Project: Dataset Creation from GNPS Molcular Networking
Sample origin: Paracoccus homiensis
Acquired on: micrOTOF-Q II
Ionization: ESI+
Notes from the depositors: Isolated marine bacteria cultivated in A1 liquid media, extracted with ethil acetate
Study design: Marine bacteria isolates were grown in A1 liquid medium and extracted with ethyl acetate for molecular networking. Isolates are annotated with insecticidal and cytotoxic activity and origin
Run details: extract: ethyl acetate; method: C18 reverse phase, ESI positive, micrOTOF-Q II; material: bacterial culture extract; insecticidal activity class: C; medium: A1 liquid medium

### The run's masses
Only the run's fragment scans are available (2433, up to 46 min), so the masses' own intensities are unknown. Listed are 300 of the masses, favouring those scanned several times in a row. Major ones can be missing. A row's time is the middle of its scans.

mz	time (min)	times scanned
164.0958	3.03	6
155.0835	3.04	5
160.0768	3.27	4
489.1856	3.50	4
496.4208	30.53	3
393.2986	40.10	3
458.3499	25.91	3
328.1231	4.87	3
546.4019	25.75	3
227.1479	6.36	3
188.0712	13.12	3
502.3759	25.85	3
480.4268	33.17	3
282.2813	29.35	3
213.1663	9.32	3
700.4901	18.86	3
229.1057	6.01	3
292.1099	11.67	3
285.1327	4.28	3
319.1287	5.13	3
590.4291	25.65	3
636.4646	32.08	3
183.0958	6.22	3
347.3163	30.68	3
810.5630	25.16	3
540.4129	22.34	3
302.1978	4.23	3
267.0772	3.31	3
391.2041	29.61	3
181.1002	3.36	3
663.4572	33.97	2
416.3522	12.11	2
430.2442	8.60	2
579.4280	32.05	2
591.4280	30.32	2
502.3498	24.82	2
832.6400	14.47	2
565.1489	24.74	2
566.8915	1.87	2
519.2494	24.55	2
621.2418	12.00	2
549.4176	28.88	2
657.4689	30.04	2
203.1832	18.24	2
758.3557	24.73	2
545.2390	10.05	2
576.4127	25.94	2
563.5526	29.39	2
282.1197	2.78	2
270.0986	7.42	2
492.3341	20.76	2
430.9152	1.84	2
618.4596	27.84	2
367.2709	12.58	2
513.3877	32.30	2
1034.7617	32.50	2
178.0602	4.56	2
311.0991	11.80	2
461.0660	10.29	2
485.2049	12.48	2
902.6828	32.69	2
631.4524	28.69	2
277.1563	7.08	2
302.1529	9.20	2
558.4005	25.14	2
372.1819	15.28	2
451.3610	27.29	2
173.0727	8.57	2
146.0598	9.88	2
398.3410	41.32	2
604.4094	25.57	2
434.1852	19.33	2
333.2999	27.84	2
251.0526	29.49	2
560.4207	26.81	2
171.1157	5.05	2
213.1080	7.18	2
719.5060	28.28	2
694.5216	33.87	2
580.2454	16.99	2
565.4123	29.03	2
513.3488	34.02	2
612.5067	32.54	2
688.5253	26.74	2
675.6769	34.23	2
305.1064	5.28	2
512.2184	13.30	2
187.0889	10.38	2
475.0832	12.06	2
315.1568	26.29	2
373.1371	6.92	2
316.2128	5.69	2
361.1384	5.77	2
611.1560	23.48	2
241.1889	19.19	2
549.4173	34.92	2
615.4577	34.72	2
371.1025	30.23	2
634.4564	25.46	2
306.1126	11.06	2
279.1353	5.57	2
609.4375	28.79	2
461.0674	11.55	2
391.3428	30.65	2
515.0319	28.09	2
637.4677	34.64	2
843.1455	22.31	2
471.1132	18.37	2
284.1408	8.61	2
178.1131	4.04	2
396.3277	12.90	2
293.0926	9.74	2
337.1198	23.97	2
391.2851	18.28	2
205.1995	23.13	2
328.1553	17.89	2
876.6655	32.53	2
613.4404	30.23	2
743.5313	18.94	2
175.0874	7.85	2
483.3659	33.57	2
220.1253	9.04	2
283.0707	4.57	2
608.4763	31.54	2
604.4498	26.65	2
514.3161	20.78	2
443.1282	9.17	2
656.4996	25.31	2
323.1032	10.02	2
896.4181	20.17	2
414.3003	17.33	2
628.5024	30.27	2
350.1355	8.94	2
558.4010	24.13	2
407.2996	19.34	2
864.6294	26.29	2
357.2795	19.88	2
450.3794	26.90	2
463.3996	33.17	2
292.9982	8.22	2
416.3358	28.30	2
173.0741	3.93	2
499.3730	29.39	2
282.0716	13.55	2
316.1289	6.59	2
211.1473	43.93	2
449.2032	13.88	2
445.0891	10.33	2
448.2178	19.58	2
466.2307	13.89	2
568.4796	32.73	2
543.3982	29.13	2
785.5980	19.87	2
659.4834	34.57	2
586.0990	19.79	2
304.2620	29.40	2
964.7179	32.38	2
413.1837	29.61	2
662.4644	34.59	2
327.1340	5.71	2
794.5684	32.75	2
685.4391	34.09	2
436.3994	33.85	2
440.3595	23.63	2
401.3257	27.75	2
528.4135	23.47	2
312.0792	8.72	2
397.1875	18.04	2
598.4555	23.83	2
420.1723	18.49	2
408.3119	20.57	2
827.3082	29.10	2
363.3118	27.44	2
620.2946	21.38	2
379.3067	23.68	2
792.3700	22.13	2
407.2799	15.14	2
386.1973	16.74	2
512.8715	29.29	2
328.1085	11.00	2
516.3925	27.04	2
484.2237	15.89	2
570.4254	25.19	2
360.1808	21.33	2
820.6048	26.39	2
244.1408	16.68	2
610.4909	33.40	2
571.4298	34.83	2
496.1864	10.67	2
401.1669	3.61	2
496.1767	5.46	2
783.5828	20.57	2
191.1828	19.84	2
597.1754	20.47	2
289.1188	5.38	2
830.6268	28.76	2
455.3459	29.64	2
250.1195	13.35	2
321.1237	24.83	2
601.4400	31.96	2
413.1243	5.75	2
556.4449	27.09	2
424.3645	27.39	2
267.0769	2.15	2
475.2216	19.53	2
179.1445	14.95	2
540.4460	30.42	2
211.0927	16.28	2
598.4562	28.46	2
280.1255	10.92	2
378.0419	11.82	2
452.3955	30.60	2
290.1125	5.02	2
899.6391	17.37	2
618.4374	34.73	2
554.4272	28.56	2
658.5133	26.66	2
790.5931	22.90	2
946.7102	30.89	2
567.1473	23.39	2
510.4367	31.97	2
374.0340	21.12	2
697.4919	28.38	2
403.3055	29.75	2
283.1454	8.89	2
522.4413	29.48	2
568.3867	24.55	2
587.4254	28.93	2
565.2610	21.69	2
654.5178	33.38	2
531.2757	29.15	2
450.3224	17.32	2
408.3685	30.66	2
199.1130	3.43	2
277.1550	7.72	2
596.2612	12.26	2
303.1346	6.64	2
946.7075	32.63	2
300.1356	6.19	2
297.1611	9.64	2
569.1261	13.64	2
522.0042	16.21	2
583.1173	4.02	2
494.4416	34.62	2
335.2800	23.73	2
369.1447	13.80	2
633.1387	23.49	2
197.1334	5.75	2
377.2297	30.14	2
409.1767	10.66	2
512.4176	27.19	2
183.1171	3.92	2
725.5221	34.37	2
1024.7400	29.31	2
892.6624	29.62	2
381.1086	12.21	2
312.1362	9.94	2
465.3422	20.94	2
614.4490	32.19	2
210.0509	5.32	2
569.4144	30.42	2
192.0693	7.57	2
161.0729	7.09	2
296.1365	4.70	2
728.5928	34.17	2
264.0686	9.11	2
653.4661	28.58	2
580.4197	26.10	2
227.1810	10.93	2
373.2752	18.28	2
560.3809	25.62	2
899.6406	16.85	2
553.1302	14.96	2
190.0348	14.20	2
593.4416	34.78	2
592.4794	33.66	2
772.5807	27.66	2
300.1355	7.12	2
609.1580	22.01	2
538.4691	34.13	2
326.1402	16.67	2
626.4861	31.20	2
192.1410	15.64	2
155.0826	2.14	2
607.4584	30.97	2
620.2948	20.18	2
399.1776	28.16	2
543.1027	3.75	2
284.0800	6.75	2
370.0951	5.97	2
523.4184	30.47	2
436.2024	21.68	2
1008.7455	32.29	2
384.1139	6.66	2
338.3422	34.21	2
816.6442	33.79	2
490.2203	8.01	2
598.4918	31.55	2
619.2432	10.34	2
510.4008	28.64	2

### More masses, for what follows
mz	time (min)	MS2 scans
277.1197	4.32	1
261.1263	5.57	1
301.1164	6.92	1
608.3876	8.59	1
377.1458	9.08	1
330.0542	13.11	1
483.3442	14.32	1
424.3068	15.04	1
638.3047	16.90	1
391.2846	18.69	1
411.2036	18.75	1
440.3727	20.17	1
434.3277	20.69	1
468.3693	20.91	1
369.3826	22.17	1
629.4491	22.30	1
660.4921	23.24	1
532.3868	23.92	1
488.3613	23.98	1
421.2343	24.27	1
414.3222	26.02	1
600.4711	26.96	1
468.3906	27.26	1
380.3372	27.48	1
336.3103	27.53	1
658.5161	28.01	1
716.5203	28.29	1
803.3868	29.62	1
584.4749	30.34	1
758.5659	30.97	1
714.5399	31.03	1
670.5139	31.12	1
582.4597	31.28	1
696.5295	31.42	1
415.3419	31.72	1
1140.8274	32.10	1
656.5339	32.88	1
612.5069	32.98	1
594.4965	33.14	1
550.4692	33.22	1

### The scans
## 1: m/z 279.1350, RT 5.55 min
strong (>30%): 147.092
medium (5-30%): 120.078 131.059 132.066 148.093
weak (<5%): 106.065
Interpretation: [M+H]+ of C14H18N2O4, probably alpha-ribazole, Cc1cc2ncn(C3OC(CO)C(O)C3O)c2cc1C. Confidence 0.81. Class: Nucleoside and nucleotide analogues.
Ranked candidates for C14H18N2O4 [M+H]+:
alpha-ribazole, Cc1cc2ncn(C3OC(CO)C(O)C3O)c2cc1C 0.81
none of these 0.19
Assigned peaks:
131.059 C8H7N2+
147.092 C9H11N2+ from *n1cnc2cc(C)c(C)cc21

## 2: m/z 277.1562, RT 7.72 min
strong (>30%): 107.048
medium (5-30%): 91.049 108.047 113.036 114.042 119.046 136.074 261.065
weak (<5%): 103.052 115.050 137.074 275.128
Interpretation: [M+H]+ of C15H20N2O3; a weak lead is Cyclo(Tyr-Leu), CC(C)CC1NC(=O)C(Cc2ccc(O)cc2)NC1=O or something close to it. A better scan would help confirm this. Confidence 0.59.
Ranked candidates for C15H20N2O3 [M+H]+:
Cyclo(Tyr-Leu), CC(C)CC1NC(=O)C(Cc2ccc(O)cc2)NC1=O 0.29
CCC(C)C1NC(=O)C(Cc2ccc(O)cc2)NC1=O 0.08
none of these 0.63
Assigned peaks:
91.049 C2H7N2O2+
107.048 C7H7O+
115.050 C4H7N2O2+
136.074 C8H10NO+

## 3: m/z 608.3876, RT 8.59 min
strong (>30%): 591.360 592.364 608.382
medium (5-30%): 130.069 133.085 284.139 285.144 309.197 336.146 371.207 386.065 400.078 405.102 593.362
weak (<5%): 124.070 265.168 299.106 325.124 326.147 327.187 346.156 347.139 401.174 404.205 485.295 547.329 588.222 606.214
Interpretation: [M+NH4]+ of C26H54O14, probably HO-PEG13-OH, OCCOCCOCCOCCOCCOCCOCCOCCOCCOCCOCCOCCOCCO. A better scan would help confirm this. Confidence 0.70.
Ranked candidates for C26H54O14 [M+NH4]+:
HO-PEG13-OH, OCCOCCOCCOCCOCCOCCOCCOCCOCCOCCOCCOCCOCCO 0.70
none of these 0.30
Assigned peaks:
133.085 C6H13O3+ from *CCOCCOCCO
284.139 C18H20O3+•
547.329 C24H51O13+ from *OCCOCCOCCOCCOCCOCCOCCOCCOCCOCCOCCOCCO
591.360 C26H55O14+ (loss of NH3)
608.382 C26H58NO14+ (precursor)

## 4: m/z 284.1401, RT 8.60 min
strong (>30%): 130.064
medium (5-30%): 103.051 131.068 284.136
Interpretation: C16H17N3O2, seen as [M+H]+. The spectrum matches cyclo(L-Trp-L-Pro), O=C1NC(Cc2c[nH]c3ccccc23)C(=O)N2CCCC12 (MSI level 2). Compound class: Carboxylic acids and derivatives.
Assigned peaks:
130.064 C9H8N+ indolylmethyl (quinolinium)
284.136 C16H18N3O2+ (precursor)

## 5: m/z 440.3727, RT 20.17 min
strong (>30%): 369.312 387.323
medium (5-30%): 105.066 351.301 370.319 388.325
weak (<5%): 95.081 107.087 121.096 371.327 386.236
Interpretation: [M+NH4]+ of C26H46O4; a weak lead is CC(CCC(C)(C)O)C1CCC2C3C(O)CC4CC(O)CCC4(C)C3CC(O)C12C or something close to it. Confidence 0.50. Class: Steroids and steroid derivatives.
Ranked candidates for C26H46O4 [M+NH4]+:
CC(CCC(C)(C)O)C1CCC2C3C(O)CC4CC(O)CCC4(C)C3CC(O)C12C 0.41
CCC(O)CCC(C)C1CCC2C3C(O)CC4CC(O)CCC4(C)C3CC(O)C12C 0.10
none of these 0.49
Assigned peaks:
351.301 C26H39+
369.312 C26H41O+
370.319 C26H42O+•
387.323 C26H43O2+ (loss of 2 H2O + NH3)

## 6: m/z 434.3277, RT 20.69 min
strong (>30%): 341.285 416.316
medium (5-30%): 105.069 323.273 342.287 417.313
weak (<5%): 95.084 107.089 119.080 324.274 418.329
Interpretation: [M+H]+ of C26H43NO4. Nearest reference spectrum Glycolithocholic acid, CC(CCC(=O)NCC(=O)O)C1CCC2C3CCC4CC(O)CCC4(C)C3CCC12C; the fit is partial, so an isomer is as likely. Belongs to Steroids and steroid derivatives.
Assigned peaks:
323.273 C24H35+
341.285 C24H37O+ (loss of C2H7NO3)
416.316 C26H42NO3+ (loss of H2O)

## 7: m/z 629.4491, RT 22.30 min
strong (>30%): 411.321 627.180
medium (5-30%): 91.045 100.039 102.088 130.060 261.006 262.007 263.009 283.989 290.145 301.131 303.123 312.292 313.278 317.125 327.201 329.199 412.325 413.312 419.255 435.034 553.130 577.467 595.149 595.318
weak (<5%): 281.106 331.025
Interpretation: Likely CC(C)CCCCCCCCCCC(=O)N(O)CCCCCNC(=O)CCC(=O)N(O)CCCCCNC(=O)CCC(=O)O or a close isomer (C32H60N4O8, [M+H]+). Confidence 0.82. Class: Fatty Acyls.
Ranked candidates for C32H60N4O8 [M+H]+:
CC(C)CCCCCCCCCCC(=O)N(O)CCCCCNC(=O)CCC(=O)N(O)CCCCCNC(=O)CCC(=O)O 0.26
CCCCCCCCCCCCCC(=O)N(O)CCCCCNC(=O)CCC(=O)N(O)CCCCCNC(=O)CCC(=O)O (in silico) 0.07
none of these 0.67
Assigned peaks:
100.039 C4H6NO2+
130.060 C4H8N3O2+
301.131 C20H17N2O+
411.321 C23H43N2O4+
413.312 C21H41N4O4+

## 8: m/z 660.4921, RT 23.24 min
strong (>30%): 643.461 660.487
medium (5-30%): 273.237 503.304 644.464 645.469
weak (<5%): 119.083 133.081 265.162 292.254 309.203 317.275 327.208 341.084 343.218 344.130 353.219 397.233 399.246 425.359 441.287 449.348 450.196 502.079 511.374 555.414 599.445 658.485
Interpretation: [M+NH4]+ of C32H66O12; a weak lead is CCCCCCCCCCOCCOCCOCCOCCOCCOCCOCCOCCOCCOCCOCCO or something close to it. Confidence 0.53. Class: Organooxygen compounds.
Assigned peaks:
309.203 C18H29O4+
327.208 C25H27+
503.304 C22H47O12+
643.461 C32H67O12+ (loss of NH3)

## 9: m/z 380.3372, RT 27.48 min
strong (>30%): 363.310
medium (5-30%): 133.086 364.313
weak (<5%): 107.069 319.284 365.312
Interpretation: Likely 3,6,9,12-Tetraoxatetracosan-1-ol, CCCCCCCCCCCCOCCOCCOCCOCCO or a close isomer (C20H42O5, [M+NH4]+). Confidence 0.85. Class: Organooxygen compounds.
Assigned peaks:
107.069 C4H11O3+
363.310 C20H43O5+ (loss of NH3)

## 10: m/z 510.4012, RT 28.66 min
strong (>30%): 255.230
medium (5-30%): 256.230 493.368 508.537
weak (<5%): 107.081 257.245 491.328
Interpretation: [M+NH4]+ of C26H52O8; a weak lead is CCCCCCCCCCCCCC(=O)OCCOCCOCCOCCOCCOCCO or something close to it. Confidence 0.55. Class: Fatty Acyls.
Assigned peaks:
255.230 C16H31O2+
493.368 C26H53O8+ (loss of NH3)

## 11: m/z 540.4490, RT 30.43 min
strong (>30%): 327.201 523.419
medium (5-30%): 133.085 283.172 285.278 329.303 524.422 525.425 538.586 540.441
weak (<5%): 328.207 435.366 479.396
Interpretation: [M+NH4]+ of C28H58O8; a weak lead is CCCCCCCCCCCCCCOCCOCCOCCOCCOCCOCCOCCO or something close to it. Confidence 0.65. Class: Organooxygen compounds.
Assigned peaks:
285.278 C18H37O2+
327.201 C14H31O8+
435.366 C24H51O6+
523.419 C28H59O8+ (loss of NH3)
540.441 C28H62NO8+ (precursor)

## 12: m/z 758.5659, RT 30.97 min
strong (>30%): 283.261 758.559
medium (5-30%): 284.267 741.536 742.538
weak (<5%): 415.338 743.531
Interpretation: [M+NH4]+ of C38H76O13; a weak lead is CCCCCCCCCCCCCCCC(=O)OCCOCCOCCOCCOCCOCCOCCOCCOCCOCCOCCO or something close to it. Confidence 0.69.
Assigned peaks:
283.261 C18H35O2+
741.536 C38H77O13+ (loss of NH3)
758.559 C38H80NO13+ (precursor)

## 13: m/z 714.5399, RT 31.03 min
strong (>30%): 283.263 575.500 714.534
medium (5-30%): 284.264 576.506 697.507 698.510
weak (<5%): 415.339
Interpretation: [M+NH4]+ of C36H72O12; a weak lead is CCCCCCCCCCCCCCCC(=O)OCCOCCOCCOCCOCCOCCOCCOCCOCCOCCO or something close to it. Confidence 0.68. Class: Fatty Acyls.
Assigned peaks:
283.263 C18H35O2+
697.507 C36H73O12+ (loss of NH3)
714.534 C36H76NO12+ (precursor)

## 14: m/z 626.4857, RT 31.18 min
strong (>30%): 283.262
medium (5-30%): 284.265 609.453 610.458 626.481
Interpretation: Likely CCCCCCCCCCCCCCCC(=O)OCCOCCOCCOCCOCCOCCOCCOCCO or a close isomer (C32H64O10, [M+NH4]+). Confidence 0.73.
Assigned peaks:
283.262 C18H35O2+
609.453 C32H65O10+ (loss of NH3)
626.481 C32H68NO10+ (precursor)

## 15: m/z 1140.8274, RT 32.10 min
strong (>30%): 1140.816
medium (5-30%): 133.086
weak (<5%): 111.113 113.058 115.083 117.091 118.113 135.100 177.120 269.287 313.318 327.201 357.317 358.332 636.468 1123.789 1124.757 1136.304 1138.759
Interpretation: [M+NH4]+ of C56H114O21; a weak lead is Polyethylene glycol cetyl ether, CCCCCCCCCCCCCCCCOCCOCCOCCOCCOCCOCCOCCOCCOCCOCCOCCOCCOCCOCCOCCOCCOCCOCCOCCOCCO or something close to it. Confidence 0.56.
Assigned peaks:
117.091 C6H13O2+
133.086 C6H13O3+
327.201 C14H31O8+
1123.789 C56H115O21+ (loss of NH3)
1140.816 C56H118NO21+ (precursor)

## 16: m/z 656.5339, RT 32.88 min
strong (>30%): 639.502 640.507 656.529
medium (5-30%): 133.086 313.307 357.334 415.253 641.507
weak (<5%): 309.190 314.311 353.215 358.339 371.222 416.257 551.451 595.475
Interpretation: [M+NH4]+ of C34H70O10; a weak lead is CCCCCCCCCCCCCCCCOCCOCCOCCOCCOCCOCCOCCOCCOCCO or something close to it. Confidence 0.52. Class: Organooxygen compounds.
Assigned peaks:
313.307 C20H41O2+
357.334 C22H45O3+
415.253 C18H39O10+
639.502 C34H71O10+ (loss of NH3)
656.529 C34H74NO10+ (precursor)

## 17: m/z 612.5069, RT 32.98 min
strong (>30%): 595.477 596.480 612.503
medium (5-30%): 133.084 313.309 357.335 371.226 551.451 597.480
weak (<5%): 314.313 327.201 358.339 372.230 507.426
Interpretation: [M+NH4]+ of C32H66O9; a weak lead is CCCCCCCCCCCCCCCCOCCOCCOCCOCCOCCOCCOCCOCCO or something close to it. Confidence 0.58. Class: Organooxygen compounds.
Assigned peaks:
313.309 C20H41O2+
371.226 C16H35O9+
551.451 C30H63O8+ (loss of C2H7NO)
595.477 C32H67O9+ (loss of NH3)
612.503 C32H70NO9+ (precursor)

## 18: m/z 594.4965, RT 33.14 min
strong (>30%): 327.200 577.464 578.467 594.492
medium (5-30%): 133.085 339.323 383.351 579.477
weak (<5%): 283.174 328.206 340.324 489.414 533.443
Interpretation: [M+NH4]+ of C32H64O8; a weak lead is CCCCCCCCC=CCCCCCCCCOCCOCCOCCOCCOCCOCCOCCO or something close to it. Confidence 0.56.
Assigned peaks:
283.174 C12H27O7+
327.200 C14H31O8+
577.464 C32H65O8+ (loss of NH3)
594.492 C32H68NO8+ (precursor)

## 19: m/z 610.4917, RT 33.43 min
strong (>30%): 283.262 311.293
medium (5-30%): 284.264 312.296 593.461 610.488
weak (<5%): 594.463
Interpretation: [M+NH4]+ of C32H64O9; a weak lead is CCCCCCCCCCCCCCCCCC(=O)OCCOCCOCCOCCOCCOCCOCCO or something close to it. Confidence 0.69. Class: Fatty Acyls.
Assigned peaks:
283.262 C18H35O2+
311.293 C20H39O2+
593.461 C32H65O9+ (loss of NH3)
610.488 C32H68NO9+ (precursor)

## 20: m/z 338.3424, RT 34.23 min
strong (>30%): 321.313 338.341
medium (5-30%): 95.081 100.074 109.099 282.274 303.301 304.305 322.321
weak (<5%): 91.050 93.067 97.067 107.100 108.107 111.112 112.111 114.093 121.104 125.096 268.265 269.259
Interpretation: Probably FA 22:1 amide, C22H43NO, as [M+H]+. Confidence 0.89.
Assigned peaks:
100.074 C5H10NO+
112.111 C7H14N+
125.096 C8H13O+
321.313 C22H41O+ (loss of NH3)
338.341 C22H44NO+ (precursor)

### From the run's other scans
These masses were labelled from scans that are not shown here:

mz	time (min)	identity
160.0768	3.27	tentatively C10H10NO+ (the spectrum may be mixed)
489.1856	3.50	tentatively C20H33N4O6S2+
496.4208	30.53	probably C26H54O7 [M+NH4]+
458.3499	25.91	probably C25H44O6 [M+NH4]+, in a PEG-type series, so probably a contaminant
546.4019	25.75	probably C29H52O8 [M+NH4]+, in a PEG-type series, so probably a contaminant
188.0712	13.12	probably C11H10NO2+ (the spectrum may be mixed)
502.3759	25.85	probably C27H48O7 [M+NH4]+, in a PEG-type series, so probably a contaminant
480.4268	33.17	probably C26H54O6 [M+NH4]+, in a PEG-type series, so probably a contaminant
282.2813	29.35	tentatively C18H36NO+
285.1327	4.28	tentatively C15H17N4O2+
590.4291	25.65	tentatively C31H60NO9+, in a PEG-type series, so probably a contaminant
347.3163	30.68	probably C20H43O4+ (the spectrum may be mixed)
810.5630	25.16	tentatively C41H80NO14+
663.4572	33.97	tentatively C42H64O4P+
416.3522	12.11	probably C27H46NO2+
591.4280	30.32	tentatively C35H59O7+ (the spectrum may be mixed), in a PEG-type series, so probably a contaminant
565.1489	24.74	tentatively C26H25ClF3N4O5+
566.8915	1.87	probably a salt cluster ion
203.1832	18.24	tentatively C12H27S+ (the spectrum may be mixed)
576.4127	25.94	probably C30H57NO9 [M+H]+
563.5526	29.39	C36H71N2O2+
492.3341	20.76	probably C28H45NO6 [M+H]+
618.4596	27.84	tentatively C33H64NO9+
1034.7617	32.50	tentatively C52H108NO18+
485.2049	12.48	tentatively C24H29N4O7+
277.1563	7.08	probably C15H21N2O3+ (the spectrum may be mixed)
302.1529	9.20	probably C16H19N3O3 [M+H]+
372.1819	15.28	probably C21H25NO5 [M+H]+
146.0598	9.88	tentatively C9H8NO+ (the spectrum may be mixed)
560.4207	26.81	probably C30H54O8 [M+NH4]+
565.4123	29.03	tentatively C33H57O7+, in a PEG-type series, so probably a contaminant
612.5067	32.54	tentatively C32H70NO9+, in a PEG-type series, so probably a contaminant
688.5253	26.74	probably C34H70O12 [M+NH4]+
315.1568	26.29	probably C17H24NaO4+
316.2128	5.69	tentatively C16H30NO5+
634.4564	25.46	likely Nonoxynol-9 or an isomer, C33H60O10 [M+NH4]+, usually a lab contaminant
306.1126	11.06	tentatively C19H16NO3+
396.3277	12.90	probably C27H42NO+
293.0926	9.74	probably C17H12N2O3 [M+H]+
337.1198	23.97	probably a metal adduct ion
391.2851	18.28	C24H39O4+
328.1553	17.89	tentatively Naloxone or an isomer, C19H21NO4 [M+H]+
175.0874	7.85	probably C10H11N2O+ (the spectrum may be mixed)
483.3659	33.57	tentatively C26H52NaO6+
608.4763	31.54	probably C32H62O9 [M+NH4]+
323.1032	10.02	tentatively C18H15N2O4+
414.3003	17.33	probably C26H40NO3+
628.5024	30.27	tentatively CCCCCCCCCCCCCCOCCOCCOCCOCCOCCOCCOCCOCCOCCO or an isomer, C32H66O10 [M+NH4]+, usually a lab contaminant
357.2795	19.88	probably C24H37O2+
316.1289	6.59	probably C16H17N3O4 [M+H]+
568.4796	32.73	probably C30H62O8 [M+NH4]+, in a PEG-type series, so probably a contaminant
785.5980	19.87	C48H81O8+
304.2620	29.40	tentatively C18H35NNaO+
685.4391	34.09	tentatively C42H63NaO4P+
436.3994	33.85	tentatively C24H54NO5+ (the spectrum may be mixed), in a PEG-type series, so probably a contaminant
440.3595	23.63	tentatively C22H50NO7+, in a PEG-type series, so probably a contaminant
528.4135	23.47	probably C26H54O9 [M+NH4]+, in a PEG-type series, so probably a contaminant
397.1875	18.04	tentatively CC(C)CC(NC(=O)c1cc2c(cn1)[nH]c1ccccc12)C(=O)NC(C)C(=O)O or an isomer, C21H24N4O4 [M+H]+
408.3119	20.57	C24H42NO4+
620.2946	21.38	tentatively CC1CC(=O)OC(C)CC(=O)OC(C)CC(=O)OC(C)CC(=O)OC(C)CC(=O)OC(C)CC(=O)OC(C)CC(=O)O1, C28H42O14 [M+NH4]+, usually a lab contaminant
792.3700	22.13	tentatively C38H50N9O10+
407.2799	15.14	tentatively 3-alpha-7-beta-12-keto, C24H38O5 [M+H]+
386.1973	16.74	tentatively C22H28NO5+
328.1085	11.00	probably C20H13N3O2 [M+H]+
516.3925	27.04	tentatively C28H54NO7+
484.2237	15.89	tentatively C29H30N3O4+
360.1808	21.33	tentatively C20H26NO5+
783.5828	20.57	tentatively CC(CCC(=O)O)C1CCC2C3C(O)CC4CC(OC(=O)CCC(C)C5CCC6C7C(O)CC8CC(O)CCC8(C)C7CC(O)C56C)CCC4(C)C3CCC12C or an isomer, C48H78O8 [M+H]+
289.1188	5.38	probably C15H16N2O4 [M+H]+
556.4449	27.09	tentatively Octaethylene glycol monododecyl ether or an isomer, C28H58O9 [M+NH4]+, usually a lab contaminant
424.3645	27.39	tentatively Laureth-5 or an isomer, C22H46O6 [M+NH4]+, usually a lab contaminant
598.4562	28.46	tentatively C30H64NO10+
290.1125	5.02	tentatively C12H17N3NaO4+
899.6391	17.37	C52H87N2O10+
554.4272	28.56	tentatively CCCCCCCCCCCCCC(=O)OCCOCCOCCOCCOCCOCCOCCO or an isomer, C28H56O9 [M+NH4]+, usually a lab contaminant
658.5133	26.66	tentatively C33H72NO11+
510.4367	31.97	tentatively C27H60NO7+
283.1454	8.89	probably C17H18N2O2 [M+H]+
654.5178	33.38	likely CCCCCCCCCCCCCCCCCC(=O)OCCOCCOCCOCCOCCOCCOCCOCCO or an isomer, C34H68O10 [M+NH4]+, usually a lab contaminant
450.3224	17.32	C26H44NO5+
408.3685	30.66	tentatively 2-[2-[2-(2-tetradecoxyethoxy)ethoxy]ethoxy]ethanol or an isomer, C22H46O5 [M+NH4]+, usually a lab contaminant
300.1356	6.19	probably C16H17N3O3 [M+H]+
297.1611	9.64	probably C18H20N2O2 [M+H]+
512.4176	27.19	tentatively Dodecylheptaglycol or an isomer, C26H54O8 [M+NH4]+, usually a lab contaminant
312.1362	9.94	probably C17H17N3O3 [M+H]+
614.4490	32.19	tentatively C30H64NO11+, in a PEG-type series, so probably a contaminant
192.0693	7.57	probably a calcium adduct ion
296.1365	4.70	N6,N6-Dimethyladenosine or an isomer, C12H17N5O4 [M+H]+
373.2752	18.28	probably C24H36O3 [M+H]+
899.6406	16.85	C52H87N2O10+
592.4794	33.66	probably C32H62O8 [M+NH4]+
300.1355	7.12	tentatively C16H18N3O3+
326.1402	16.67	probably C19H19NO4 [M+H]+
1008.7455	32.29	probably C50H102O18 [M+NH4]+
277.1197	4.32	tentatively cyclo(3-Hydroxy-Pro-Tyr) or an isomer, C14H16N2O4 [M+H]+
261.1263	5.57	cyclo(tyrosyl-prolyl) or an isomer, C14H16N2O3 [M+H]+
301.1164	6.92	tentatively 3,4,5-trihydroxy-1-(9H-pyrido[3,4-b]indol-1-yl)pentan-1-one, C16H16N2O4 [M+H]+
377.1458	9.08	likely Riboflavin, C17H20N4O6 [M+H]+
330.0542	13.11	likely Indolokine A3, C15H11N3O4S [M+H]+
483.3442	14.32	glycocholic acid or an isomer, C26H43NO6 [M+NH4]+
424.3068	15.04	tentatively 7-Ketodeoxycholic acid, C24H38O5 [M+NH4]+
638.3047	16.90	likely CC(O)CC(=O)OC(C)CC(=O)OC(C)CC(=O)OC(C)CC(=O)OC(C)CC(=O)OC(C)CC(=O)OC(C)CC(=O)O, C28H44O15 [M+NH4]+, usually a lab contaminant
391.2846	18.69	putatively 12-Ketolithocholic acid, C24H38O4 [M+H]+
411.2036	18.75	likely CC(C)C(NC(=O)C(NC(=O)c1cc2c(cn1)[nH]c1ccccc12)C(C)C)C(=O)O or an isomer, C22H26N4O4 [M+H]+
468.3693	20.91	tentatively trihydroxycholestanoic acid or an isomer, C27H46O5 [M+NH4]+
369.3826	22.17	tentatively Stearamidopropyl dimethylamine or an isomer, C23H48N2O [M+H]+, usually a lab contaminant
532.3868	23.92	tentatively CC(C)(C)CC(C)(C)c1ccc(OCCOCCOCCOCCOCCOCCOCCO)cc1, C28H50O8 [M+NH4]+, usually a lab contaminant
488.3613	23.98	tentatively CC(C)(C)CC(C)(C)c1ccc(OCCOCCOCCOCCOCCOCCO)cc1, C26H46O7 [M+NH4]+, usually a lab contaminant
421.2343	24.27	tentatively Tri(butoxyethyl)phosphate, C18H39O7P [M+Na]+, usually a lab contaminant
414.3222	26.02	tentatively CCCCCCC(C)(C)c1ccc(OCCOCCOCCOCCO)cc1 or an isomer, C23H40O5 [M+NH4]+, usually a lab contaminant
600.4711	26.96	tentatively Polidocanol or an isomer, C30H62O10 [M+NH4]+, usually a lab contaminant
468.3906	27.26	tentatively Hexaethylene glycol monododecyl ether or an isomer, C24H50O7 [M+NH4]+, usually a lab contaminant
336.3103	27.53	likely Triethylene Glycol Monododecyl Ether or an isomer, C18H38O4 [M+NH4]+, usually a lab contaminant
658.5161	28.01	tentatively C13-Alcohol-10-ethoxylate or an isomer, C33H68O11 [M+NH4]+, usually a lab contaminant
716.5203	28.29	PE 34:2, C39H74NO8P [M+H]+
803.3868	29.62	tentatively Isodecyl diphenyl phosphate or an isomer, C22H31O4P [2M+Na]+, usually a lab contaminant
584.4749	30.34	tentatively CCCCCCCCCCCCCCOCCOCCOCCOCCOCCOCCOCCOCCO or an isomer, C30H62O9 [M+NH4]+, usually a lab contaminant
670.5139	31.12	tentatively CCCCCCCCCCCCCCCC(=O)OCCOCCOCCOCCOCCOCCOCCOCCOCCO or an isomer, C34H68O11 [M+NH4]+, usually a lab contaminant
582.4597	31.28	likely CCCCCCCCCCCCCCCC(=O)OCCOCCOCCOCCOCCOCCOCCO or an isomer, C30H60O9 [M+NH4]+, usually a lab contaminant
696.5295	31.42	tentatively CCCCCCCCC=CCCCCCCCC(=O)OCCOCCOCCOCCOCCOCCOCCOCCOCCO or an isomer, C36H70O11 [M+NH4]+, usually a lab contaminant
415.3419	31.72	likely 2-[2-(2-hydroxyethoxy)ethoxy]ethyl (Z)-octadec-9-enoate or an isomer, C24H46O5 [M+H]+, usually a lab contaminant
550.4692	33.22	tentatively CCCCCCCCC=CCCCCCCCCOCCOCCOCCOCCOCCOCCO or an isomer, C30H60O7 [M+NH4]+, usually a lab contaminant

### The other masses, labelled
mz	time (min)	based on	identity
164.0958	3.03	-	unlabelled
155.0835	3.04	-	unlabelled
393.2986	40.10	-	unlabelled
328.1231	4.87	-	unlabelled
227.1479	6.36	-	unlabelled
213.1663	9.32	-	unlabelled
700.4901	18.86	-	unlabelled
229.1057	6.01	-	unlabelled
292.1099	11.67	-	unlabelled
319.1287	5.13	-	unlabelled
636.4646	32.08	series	likely a PEG-type polymer or detergent, in a series with steps of C2H4O
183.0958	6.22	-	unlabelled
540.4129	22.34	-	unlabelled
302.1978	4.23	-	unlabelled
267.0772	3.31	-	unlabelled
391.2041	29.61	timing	probably [M+H]+ of the molecule that gives 803.3868 (tentatively Isodecyl diphenyl phosphate or an isomer), usually a lab contaminant
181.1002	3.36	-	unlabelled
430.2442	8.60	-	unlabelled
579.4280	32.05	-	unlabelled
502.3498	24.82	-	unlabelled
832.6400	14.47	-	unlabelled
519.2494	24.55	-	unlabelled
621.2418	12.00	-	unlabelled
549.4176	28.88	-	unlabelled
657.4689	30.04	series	likely a PEG-type polymer or detergent, in a series with steps of C2H4O
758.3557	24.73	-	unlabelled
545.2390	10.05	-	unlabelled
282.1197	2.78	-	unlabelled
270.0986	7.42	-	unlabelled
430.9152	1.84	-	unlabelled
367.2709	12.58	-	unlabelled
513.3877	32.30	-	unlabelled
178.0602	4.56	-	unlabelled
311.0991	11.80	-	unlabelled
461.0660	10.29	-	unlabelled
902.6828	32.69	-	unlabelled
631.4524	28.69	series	likely a PEG-type polymer or detergent, in a series with steps of C2H4O
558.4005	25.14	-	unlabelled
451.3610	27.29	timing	probably [M+H]+ of the molecule that gives 468.3906 (tentatively Hexaethylene glycol monododecyl ether or an isomer), usually a lab contaminant
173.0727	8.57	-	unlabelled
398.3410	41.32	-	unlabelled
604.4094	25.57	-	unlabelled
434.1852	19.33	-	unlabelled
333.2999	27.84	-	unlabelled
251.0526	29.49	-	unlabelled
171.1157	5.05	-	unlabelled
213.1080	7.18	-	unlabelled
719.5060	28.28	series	likely a PEG-type polymer or detergent, in a series with steps of C2H4O
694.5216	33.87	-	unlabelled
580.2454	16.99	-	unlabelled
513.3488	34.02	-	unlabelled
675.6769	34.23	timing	probably [2M+H]+ of the molecule that gives 338.3422 (likely FA 22:1 amide), usually a lab contaminant
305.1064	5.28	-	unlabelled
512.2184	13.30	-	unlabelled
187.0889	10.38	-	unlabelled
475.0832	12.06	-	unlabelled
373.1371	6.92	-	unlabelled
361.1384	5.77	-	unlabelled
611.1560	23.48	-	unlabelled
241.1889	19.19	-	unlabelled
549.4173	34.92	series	likely a PEG-type polymer or detergent, in a series with steps of C2H4O
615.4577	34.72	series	likely a PEG-type polymer or detergent, in a series with steps of C2H4O
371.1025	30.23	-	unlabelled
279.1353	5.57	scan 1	likely alpha-ribazole, C14H18N2O4 [M+H]+
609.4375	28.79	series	likely a PEG-type polymer or detergent, in a series with steps of C2H4O
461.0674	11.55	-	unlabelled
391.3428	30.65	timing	probably [M+H]+ of the molecule that gives 408.3685 (C22H46O5), usually a lab contaminant
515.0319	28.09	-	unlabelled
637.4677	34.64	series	likely a PEG-type polymer or detergent, in a series with steps of C2H4O
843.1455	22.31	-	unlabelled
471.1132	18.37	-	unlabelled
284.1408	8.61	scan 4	putatively cyclo(L-Trp-L-Pro), C16H17N3O2 [M+H]+
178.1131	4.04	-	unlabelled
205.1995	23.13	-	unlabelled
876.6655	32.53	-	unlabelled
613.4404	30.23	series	likely a PEG-type polymer or detergent, in a series with steps of C2H4O
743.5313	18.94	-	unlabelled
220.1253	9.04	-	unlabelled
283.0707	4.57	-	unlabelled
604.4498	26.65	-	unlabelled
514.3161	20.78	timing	probably [M+Na]+ of the molecule that gives 492.3341 (C28H45NO6)
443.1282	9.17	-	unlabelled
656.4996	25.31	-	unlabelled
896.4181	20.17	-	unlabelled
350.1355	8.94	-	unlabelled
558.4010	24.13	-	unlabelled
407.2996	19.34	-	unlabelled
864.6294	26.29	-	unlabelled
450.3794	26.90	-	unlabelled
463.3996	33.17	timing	probably [M+H]+ of the molecule that gives 480.4268 (C26H54O6), in a PEG-type series, so probably a contaminant
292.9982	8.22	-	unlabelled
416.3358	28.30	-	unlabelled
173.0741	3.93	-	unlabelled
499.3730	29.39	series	likely a PEG-type polymer or detergent, in a series with steps of C2H4O
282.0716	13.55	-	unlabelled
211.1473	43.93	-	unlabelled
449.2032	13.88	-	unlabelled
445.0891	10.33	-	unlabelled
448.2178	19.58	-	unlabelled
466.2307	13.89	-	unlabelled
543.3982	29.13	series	likely a PEG-type polymer or detergent, in a series with steps of C2H4O
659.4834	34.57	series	likely a PEG-type polymer or detergent, in a series with steps of C2H4O
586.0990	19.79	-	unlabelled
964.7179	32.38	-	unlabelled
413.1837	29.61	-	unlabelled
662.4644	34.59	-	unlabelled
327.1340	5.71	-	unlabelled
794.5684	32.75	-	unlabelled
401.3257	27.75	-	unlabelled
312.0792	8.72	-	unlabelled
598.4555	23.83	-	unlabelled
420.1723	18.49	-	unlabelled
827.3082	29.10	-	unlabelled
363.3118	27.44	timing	probably [M+H]+ of the molecule that gives 380.3372 (likely 3,6,9,12-Tetraoxatetracosan-1-ol or an isomer), usually a lab contaminant
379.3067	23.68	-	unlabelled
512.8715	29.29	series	likely a PEG-type polymer or detergent, in a series with steps of C2H4O
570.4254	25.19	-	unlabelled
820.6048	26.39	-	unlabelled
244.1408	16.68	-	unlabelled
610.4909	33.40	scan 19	tentatively CCCCCCCCCCCCCCCCCC(=O)OCCOCCOCCOCCOCCOCCOCCO or an isomer, C32H64O9 [M+NH4]+, usually a lab contaminant
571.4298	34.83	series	likely a PEG-type polymer or detergent, in a series with steps of C2H4O
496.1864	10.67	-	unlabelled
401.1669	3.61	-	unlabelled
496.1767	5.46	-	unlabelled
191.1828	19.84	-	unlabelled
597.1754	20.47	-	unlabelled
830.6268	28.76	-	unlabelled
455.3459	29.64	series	likely a PEG-type polymer or detergent, in a series with steps of C2H4O
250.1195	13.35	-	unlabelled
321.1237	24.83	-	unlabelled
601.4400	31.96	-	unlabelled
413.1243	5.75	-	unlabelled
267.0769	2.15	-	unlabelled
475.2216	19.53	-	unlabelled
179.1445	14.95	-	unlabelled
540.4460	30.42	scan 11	tentatively CCCCCCCCCCCCCCOCCOCCOCCOCCOCCOCCOCCO or an isomer, C28H58O8 [M+NH4]+, usually a lab contaminant
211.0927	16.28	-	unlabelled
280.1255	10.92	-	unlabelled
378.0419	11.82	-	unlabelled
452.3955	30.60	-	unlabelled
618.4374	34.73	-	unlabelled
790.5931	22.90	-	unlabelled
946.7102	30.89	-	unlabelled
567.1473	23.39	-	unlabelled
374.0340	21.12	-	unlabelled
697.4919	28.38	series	likely a PEG-type polymer or detergent, in a series with steps of C2H4O
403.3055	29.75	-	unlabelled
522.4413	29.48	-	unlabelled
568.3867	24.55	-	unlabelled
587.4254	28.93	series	likely a PEG-type polymer or detergent, in a series with steps of C2H4O
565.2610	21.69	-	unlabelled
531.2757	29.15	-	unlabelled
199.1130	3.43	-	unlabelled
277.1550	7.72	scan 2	tentatively Cyclo(Tyr-Leu) or an isomer, C15H20N2O3 [M+H]+
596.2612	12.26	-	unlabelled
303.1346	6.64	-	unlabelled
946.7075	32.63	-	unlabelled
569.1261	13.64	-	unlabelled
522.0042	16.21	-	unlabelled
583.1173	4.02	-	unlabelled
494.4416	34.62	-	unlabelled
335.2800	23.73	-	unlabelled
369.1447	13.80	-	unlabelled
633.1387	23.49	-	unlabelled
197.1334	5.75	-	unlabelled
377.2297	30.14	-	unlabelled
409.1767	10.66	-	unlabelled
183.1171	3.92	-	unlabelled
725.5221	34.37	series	likely a PEG-type polymer or detergent, in a series with steps of C2H4O
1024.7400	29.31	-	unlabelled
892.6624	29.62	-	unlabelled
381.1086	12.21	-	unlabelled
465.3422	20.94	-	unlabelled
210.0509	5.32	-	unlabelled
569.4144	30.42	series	likely a PEG-type polymer or detergent, in a series with steps of C2H4O
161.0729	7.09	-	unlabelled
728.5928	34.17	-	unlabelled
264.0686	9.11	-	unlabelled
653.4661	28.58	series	likely a PEG-type polymer or detergent, in a series with steps of C2H4O
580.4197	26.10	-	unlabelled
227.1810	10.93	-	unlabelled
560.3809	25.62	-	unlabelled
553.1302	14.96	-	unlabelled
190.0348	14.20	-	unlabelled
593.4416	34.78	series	likely a PEG-type polymer or detergent, in a series with steps of C2H4O
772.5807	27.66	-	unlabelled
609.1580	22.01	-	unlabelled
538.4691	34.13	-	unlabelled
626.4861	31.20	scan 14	likely CCCCCCCCCCCCCCCC(=O)OCCOCCOCCOCCOCCOCCOCCOCCO or an isomer, C32H64O10 [M+NH4]+, usually a lab contaminant
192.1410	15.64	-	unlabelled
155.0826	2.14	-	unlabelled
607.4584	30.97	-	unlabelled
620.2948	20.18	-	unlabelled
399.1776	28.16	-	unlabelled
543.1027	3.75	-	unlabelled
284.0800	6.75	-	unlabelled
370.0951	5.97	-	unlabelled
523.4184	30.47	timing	probably [M+H]+ of the molecule that gives 540.4460 (tentatively CCCCCCCCCCCCCCOCCOCCOCCOCCOCCOCCOCCO or an isomer), usually a lab contaminant
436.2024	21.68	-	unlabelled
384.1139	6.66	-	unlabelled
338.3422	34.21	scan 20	likely FA 22:1 amide, C22H43NO [M+H]+, usually a lab contaminant
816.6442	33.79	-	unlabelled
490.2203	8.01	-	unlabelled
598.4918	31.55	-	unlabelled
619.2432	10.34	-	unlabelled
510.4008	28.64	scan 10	tentatively CCCCCCCCCCCCCC(=O)OCCOCCOCCOCCOCCOCCO or an isomer, C26H52O8 [M+NH4]+, usually a lab contaminant
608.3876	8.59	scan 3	likely HO-PEG13-OH, C26H54O14 [M+NH4]+, usually a lab contaminant
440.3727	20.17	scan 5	tentatively CC(CCC(C)(C)O)C1CCC2C3C(O)CC4CC(O)CCC4(C)C3CC(O)C12C or an isomer, C26H46O4 [M+NH4]+
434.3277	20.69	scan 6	tentatively Glycolithocholic acid or an isomer, C26H43NO4 [M+H]+
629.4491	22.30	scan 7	likely CC(C)CCCCCCCCCCC(=O)N(O)CCCCCNC(=O)CCC(=O)N(O)CCCCCNC(=O)CCC(=O)O or an isomer, C32H60N4O8 [M+H]+
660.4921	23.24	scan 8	tentatively CCCCCCCCCCOCCOCCOCCOCCOCCOCCOCCOCCOCCOCCOCCO or an isomer, C32H66O12 [M+NH4]+, usually a lab contaminant
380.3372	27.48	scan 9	likely 3,6,9,12-Tetraoxatetracosan-1-ol or an isomer, C20H42O5 [M+NH4]+, usually a lab contaminant
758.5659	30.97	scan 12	tentatively CCCCCCCCCCCCCCCC(=O)OCCOCCOCCOCCOCCOCCOCCOCCOCCOCCOCCO or an isomer, C38H76O13 [M+NH4]+, usually a lab contaminant
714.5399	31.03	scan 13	tentatively CCCCCCCCCCCCCCCC(=O)OCCOCCOCCOCCOCCOCCOCCOCCOCCOCCO or an isomer, C36H72O12 [M+NH4]+, usually a lab contaminant
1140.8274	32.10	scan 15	tentatively Polyethylene glycol cetyl ether or an isomer, C56H114O21 [M+NH4]+, usually a lab contaminant
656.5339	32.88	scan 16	tentatively CCCCCCCCCCCCCCCCOCCOCCOCCOCCOCCOCCOCCOCCOCCO or an isomer, C34H70O10 [M+NH4]+, usually a lab contaminant
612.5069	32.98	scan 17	tentatively CCCCCCCCCCCCCCCCOCCOCCOCCOCCOCCOCCOCCOCCO or an isomer, C32H66O9 [M+NH4]+, usually a lab contaminant
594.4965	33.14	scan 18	tentatively CCCCCCCCC=CCCCCCCCCOCCOCCOCCOCCOCCOCCOCCO or an isomer, C32H64O8 [M+NH4]+, usually a lab contaminant

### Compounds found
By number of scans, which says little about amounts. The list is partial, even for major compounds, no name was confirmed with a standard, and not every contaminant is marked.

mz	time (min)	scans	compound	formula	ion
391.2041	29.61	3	tentatively Isodecyl diphenyl phosphate or an isomer, usually a lab contaminant	C22H31O4P	probably [M+H]+
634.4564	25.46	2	likely Nonoxynol-9 or an isomer, usually a lab contaminant	C33H60O10	[M+NH4]+
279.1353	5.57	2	likely alpha-ribazole	C14H18N2O4	[M+H]+
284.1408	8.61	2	putatively cyclo(L-Trp-L-Pro)	C16H17N3O2	[M+H]+
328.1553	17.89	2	tentatively Naloxone or an isomer	C19H21NO4	[M+H]+
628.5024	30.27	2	tentatively CCCCCCCCCCCCCCOCCOCCOCCOCCOCCOCCOCCOCCOCCO or an isomer, usually a lab contaminant	C32H66O10	[M+NH4]+
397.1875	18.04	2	tentatively CC(C)CC(NC(=O)c1cc2c(cn1)[nH]c1ccccc12)C(=O)NC(C)C(=O)O or an isomer	C21H24N4O4	[M+H]+
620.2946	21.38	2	tentatively CC1CC(=O)OC(C)CC(=O)OC(C)CC(=O)OC(C)CC(=O)OC(C)CC(=O)OC(C)CC(=O)OC(C)CC(=O)O1, usually a lab contaminant	C28H42O14	[M+NH4]+
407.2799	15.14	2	tentatively 3-alpha-7-beta-12-keto	C24H38O5	[M+H]+
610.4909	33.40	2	tentatively CCCCCCCCCCCCCCCCCC(=O)OCCOCCOCCOCCOCCOCCOCCO or an isomer, usually a lab contaminant	C32H64O9	[M+NH4]+
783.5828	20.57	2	tentatively CC(CCC(=O)O)C1CCC2C3C(O)CC4CC(OC(=O)CCC(C)C5CCC6C7C(O)CC8CC(O)CCC8(C)C7CC(O)C56C)CCC4(C)C3CCC12C or an isomer	C48H78O8	[M+H]+
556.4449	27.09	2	tentatively Octaethylene glycol monododecyl ether or an isomer, usually a lab contaminant	C28H58O9	[M+NH4]+
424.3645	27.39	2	tentatively Laureth-5 or an isomer, usually a lab contaminant	C22H46O6	[M+NH4]+
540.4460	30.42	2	tentatively CCCCCCCCCCCCCCOCCOCCOCCOCCOCCOCCOCCO or an isomer, usually a lab contaminant	C28H58O8	[M+NH4]+
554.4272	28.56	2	tentatively CCCCCCCCCCCCCC(=O)OCCOCCOCCOCCOCCOCCOCCO or an isomer, usually a lab contaminant	C28H56O9	[M+NH4]+
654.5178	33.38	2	likely CCCCCCCCCCCCCCCCCC(=O)OCCOCCOCCOCCOCCOCCOCCOCCO or an isomer, usually a lab contaminant	C34H68O10	[M+NH4]+
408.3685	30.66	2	tentatively 2-[2-[2-(2-tetradecoxyethoxy)ethoxy]ethoxy]ethanol or an isomer, usually a lab contaminant	C22H46O5	[M+NH4]+
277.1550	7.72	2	tentatively Cyclo(Tyr-Leu) or an isomer	C15H20N2O3	[M+H]+
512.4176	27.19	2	tentatively Dodecylheptaglycol or an isomer, usually a lab contaminant	C26H54O8	[M+NH4]+
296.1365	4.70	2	N6,N6-Dimethyladenosine or an isomer	C12H17N5O4	[M+H]+
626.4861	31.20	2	likely CCCCCCCCCCCCCCCC(=O)OCCOCCOCCOCCOCCOCCOCCOCCO or an isomer, usually a lab contaminant	C32H64O10	[M+NH4]+
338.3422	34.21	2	likely FA 22:1 amide, usually a lab contaminant	C22H43NO	[M+H]+
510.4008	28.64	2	tentatively CCCCCCCCCCCCCC(=O)OCCOCCOCCOCCOCCOCCO or an isomer, usually a lab contaminant	C26H52O8	[M+NH4]+
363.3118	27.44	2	likely 3,6,9,12-Tetraoxatetracosan-1-ol or an isomer, usually a lab contaminant	C20H42O5	probably [M+H]+
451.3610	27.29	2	tentatively Hexaethylene glycol monododecyl ether or an isomer, usually a lab contaminant	C24H50O7	probably [M+H]+
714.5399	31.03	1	tentatively CCCCCCCCCCCCCCCC(=O)OCCOCCOCCOCCOCCOCCOCCOCCOCCOCCO or an isomer, usually a lab contaminant	C36H72O12	[M+NH4]+
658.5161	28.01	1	tentatively C13-Alcohol-10-ethoxylate or an isomer, usually a lab contaminant	C33H68O11	[M+NH4]+
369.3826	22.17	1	tentatively Stearamidopropyl dimethylamine or an isomer, usually a lab contaminant	C23H48N2O	[M+H]+
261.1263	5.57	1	cyclo(tyrosyl-prolyl) or an isomer	C14H16N2O3	[M+H]+
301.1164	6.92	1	tentatively 3,4,5-trihydroxy-1-(9H-pyrido[3,4-b]indol-1-yl)pentan-1-one	C16H16N2O4	[M+H]+
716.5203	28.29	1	PE 34:2	C39H74NO8P	[M+H]+
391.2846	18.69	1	putatively 12-Ketolithocholic acid	C24H38O4	[M+H]+
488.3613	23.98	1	tentatively CC(C)(C)CC(C)(C)c1ccc(OCCOCCOCCOCCOCCOCCO)cc1, usually a lab contaminant	C26H46O7	[M+NH4]+
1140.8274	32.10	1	tentatively Polyethylene glycol cetyl ether or an isomer, usually a lab contaminant	C56H114O21	[M+NH4]+
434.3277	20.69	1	tentatively Glycolithocholic acid or an isomer	C26H43NO4	[M+H]+
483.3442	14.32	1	glycocholic acid or an isomer	C26H43NO6	[M+NH4]+
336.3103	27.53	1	likely Triethylene Glycol Monododecyl Ether or an isomer, usually a lab contaminant	C18H38O4	[M+NH4]+
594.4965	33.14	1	tentatively CCCCCCCCC=CCCCCCCCCOCCOCCOCCOCCOCCOCCOCCO or an isomer, usually a lab contaminant	C32H64O8	[M+NH4]+
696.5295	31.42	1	tentatively CCCCCCCCC=CCCCCCCCC(=O)OCCOCCOCCOCCOCCOCCOCCOCCOCCO or an isomer, usually a lab contaminant	C36H70O11	[M+NH4]+
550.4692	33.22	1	tentatively CCCCCCCCC=CCCCCCCCCOCCOCCOCCOCCOCCOCCO or an isomer, usually a lab contaminant	C30H60O7	[M+NH4]+
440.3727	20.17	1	tentatively CC(CCC(C)(C)O)C1CCC2C3C(O)CC4CC(O)CCC4(C)C3CC(O)C12C or an isomer	C26H46O4	[M+NH4]+
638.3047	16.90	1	likely CC(O)CC(=O)OC(C)CC(=O)OC(C)CC(=O)OC(C)CC(=O)OC(C)CC(=O)OC(C)CC(=O)OC(C)CC(=O)O, usually a lab contaminant	C28H44O15	[M+NH4]+
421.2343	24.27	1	tentatively Tri(butoxyethyl)phosphate, usually a lab contaminant	C18H39O7P	[M+Na]+
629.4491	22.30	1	likely CC(C)CCCCCCCCCCC(=O)N(O)CCCCCNC(=O)CCC(=O)N(O)CCCCCNC(=O)CCC(=O)O or an isomer	C32H60N4O8	[M+H]+
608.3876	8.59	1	likely HO-PEG13-OH, usually a lab contaminant	C26H54O14	[M+NH4]+
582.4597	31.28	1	likely CCCCCCCCCCCCCCCC(=O)OCCOCCOCCOCCOCCOCCOCCO or an isomer, usually a lab contaminant	C30H60O9	[M+NH4]+
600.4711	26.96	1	tentatively Polidocanol or an isomer, usually a lab contaminant	C30H62O10	[M+NH4]+
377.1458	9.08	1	likely Riboflavin	C17H20N4O6	[M+H]+
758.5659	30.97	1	tentatively CCCCCCCCCCCCCCCC(=O)OCCOCCOCCOCCOCCOCCOCCOCCOCCOCCOCCO or an isomer, usually a lab contaminant	C38H76O13	[M+NH4]+
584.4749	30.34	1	tentatively CCCCCCCCCCCCCCOCCOCCOCCOCCOCCOCCOCCOCCO or an isomer, usually a lab contaminant	C30H62O9	[M+NH4]+
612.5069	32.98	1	tentatively CCCCCCCCCCCCCCCCOCCOCCOCCOCCOCCOCCOCCOCCO or an isomer, usually a lab contaminant	C32H66O9	[M+NH4]+
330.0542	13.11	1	likely Indolokine A3	C15H11N3O4S	[M+H]+
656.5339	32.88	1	tentatively CCCCCCCCCCCCCCCCOCCOCCOCCOCCOCCOCCOCCOCCOCCO or an isomer, usually a lab contaminant	C34H70O10	[M+NH4]+
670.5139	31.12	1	tentatively CCCCCCCCCCCCCCCC(=O)OCCOCCOCCOCCOCCOCCOCCOCCOCCO or an isomer, usually a lab contaminant	C34H68O11	[M+NH4]+
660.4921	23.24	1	tentatively CCCCCCCCCCOCCOCCOCCOCCOCCOCCOCCOCCOCCOCCOCCO or an isomer, usually a lab contaminant	C32H66O12	[M+NH4]+
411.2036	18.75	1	likely CC(C)C(NC(=O)C(NC(=O)c1cc2c(cn1)[nH]c1ccccc12)C(C)C)C(=O)O or an isomer	C22H26N4O4	[M+H]+
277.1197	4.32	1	tentatively cyclo(3-Hydroxy-Pro-Tyr) or an isomer	C14H16N2O4	[M+H]+
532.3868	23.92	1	tentatively CC(C)(C)CC(C)(C)c1ccc(OCCOCCOCCOCCOCCOCCOCCO)cc1, usually a lab contaminant	C28H50O8	[M+NH4]+
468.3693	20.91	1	tentatively trihydroxycholestanoic acid or an isomer	C27H46O5	[M+NH4]+
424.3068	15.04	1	tentatively 7-Ketodeoxycholic acid	C24H38O5	[M+NH4]+
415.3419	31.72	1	likely 2-[2-(2-hydroxyethoxy)ethoxy]ethyl (Z)-octadec-9-enoate or an isomer, usually a lab contaminant	C24H46O5	[M+H]+
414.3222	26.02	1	tentatively CCCCCCC(C)(C)c1ccc(OCCOCCOCCOCCO)cc1 or an isomer, usually a lab contaminant	C23H40O5	[M+NH4]+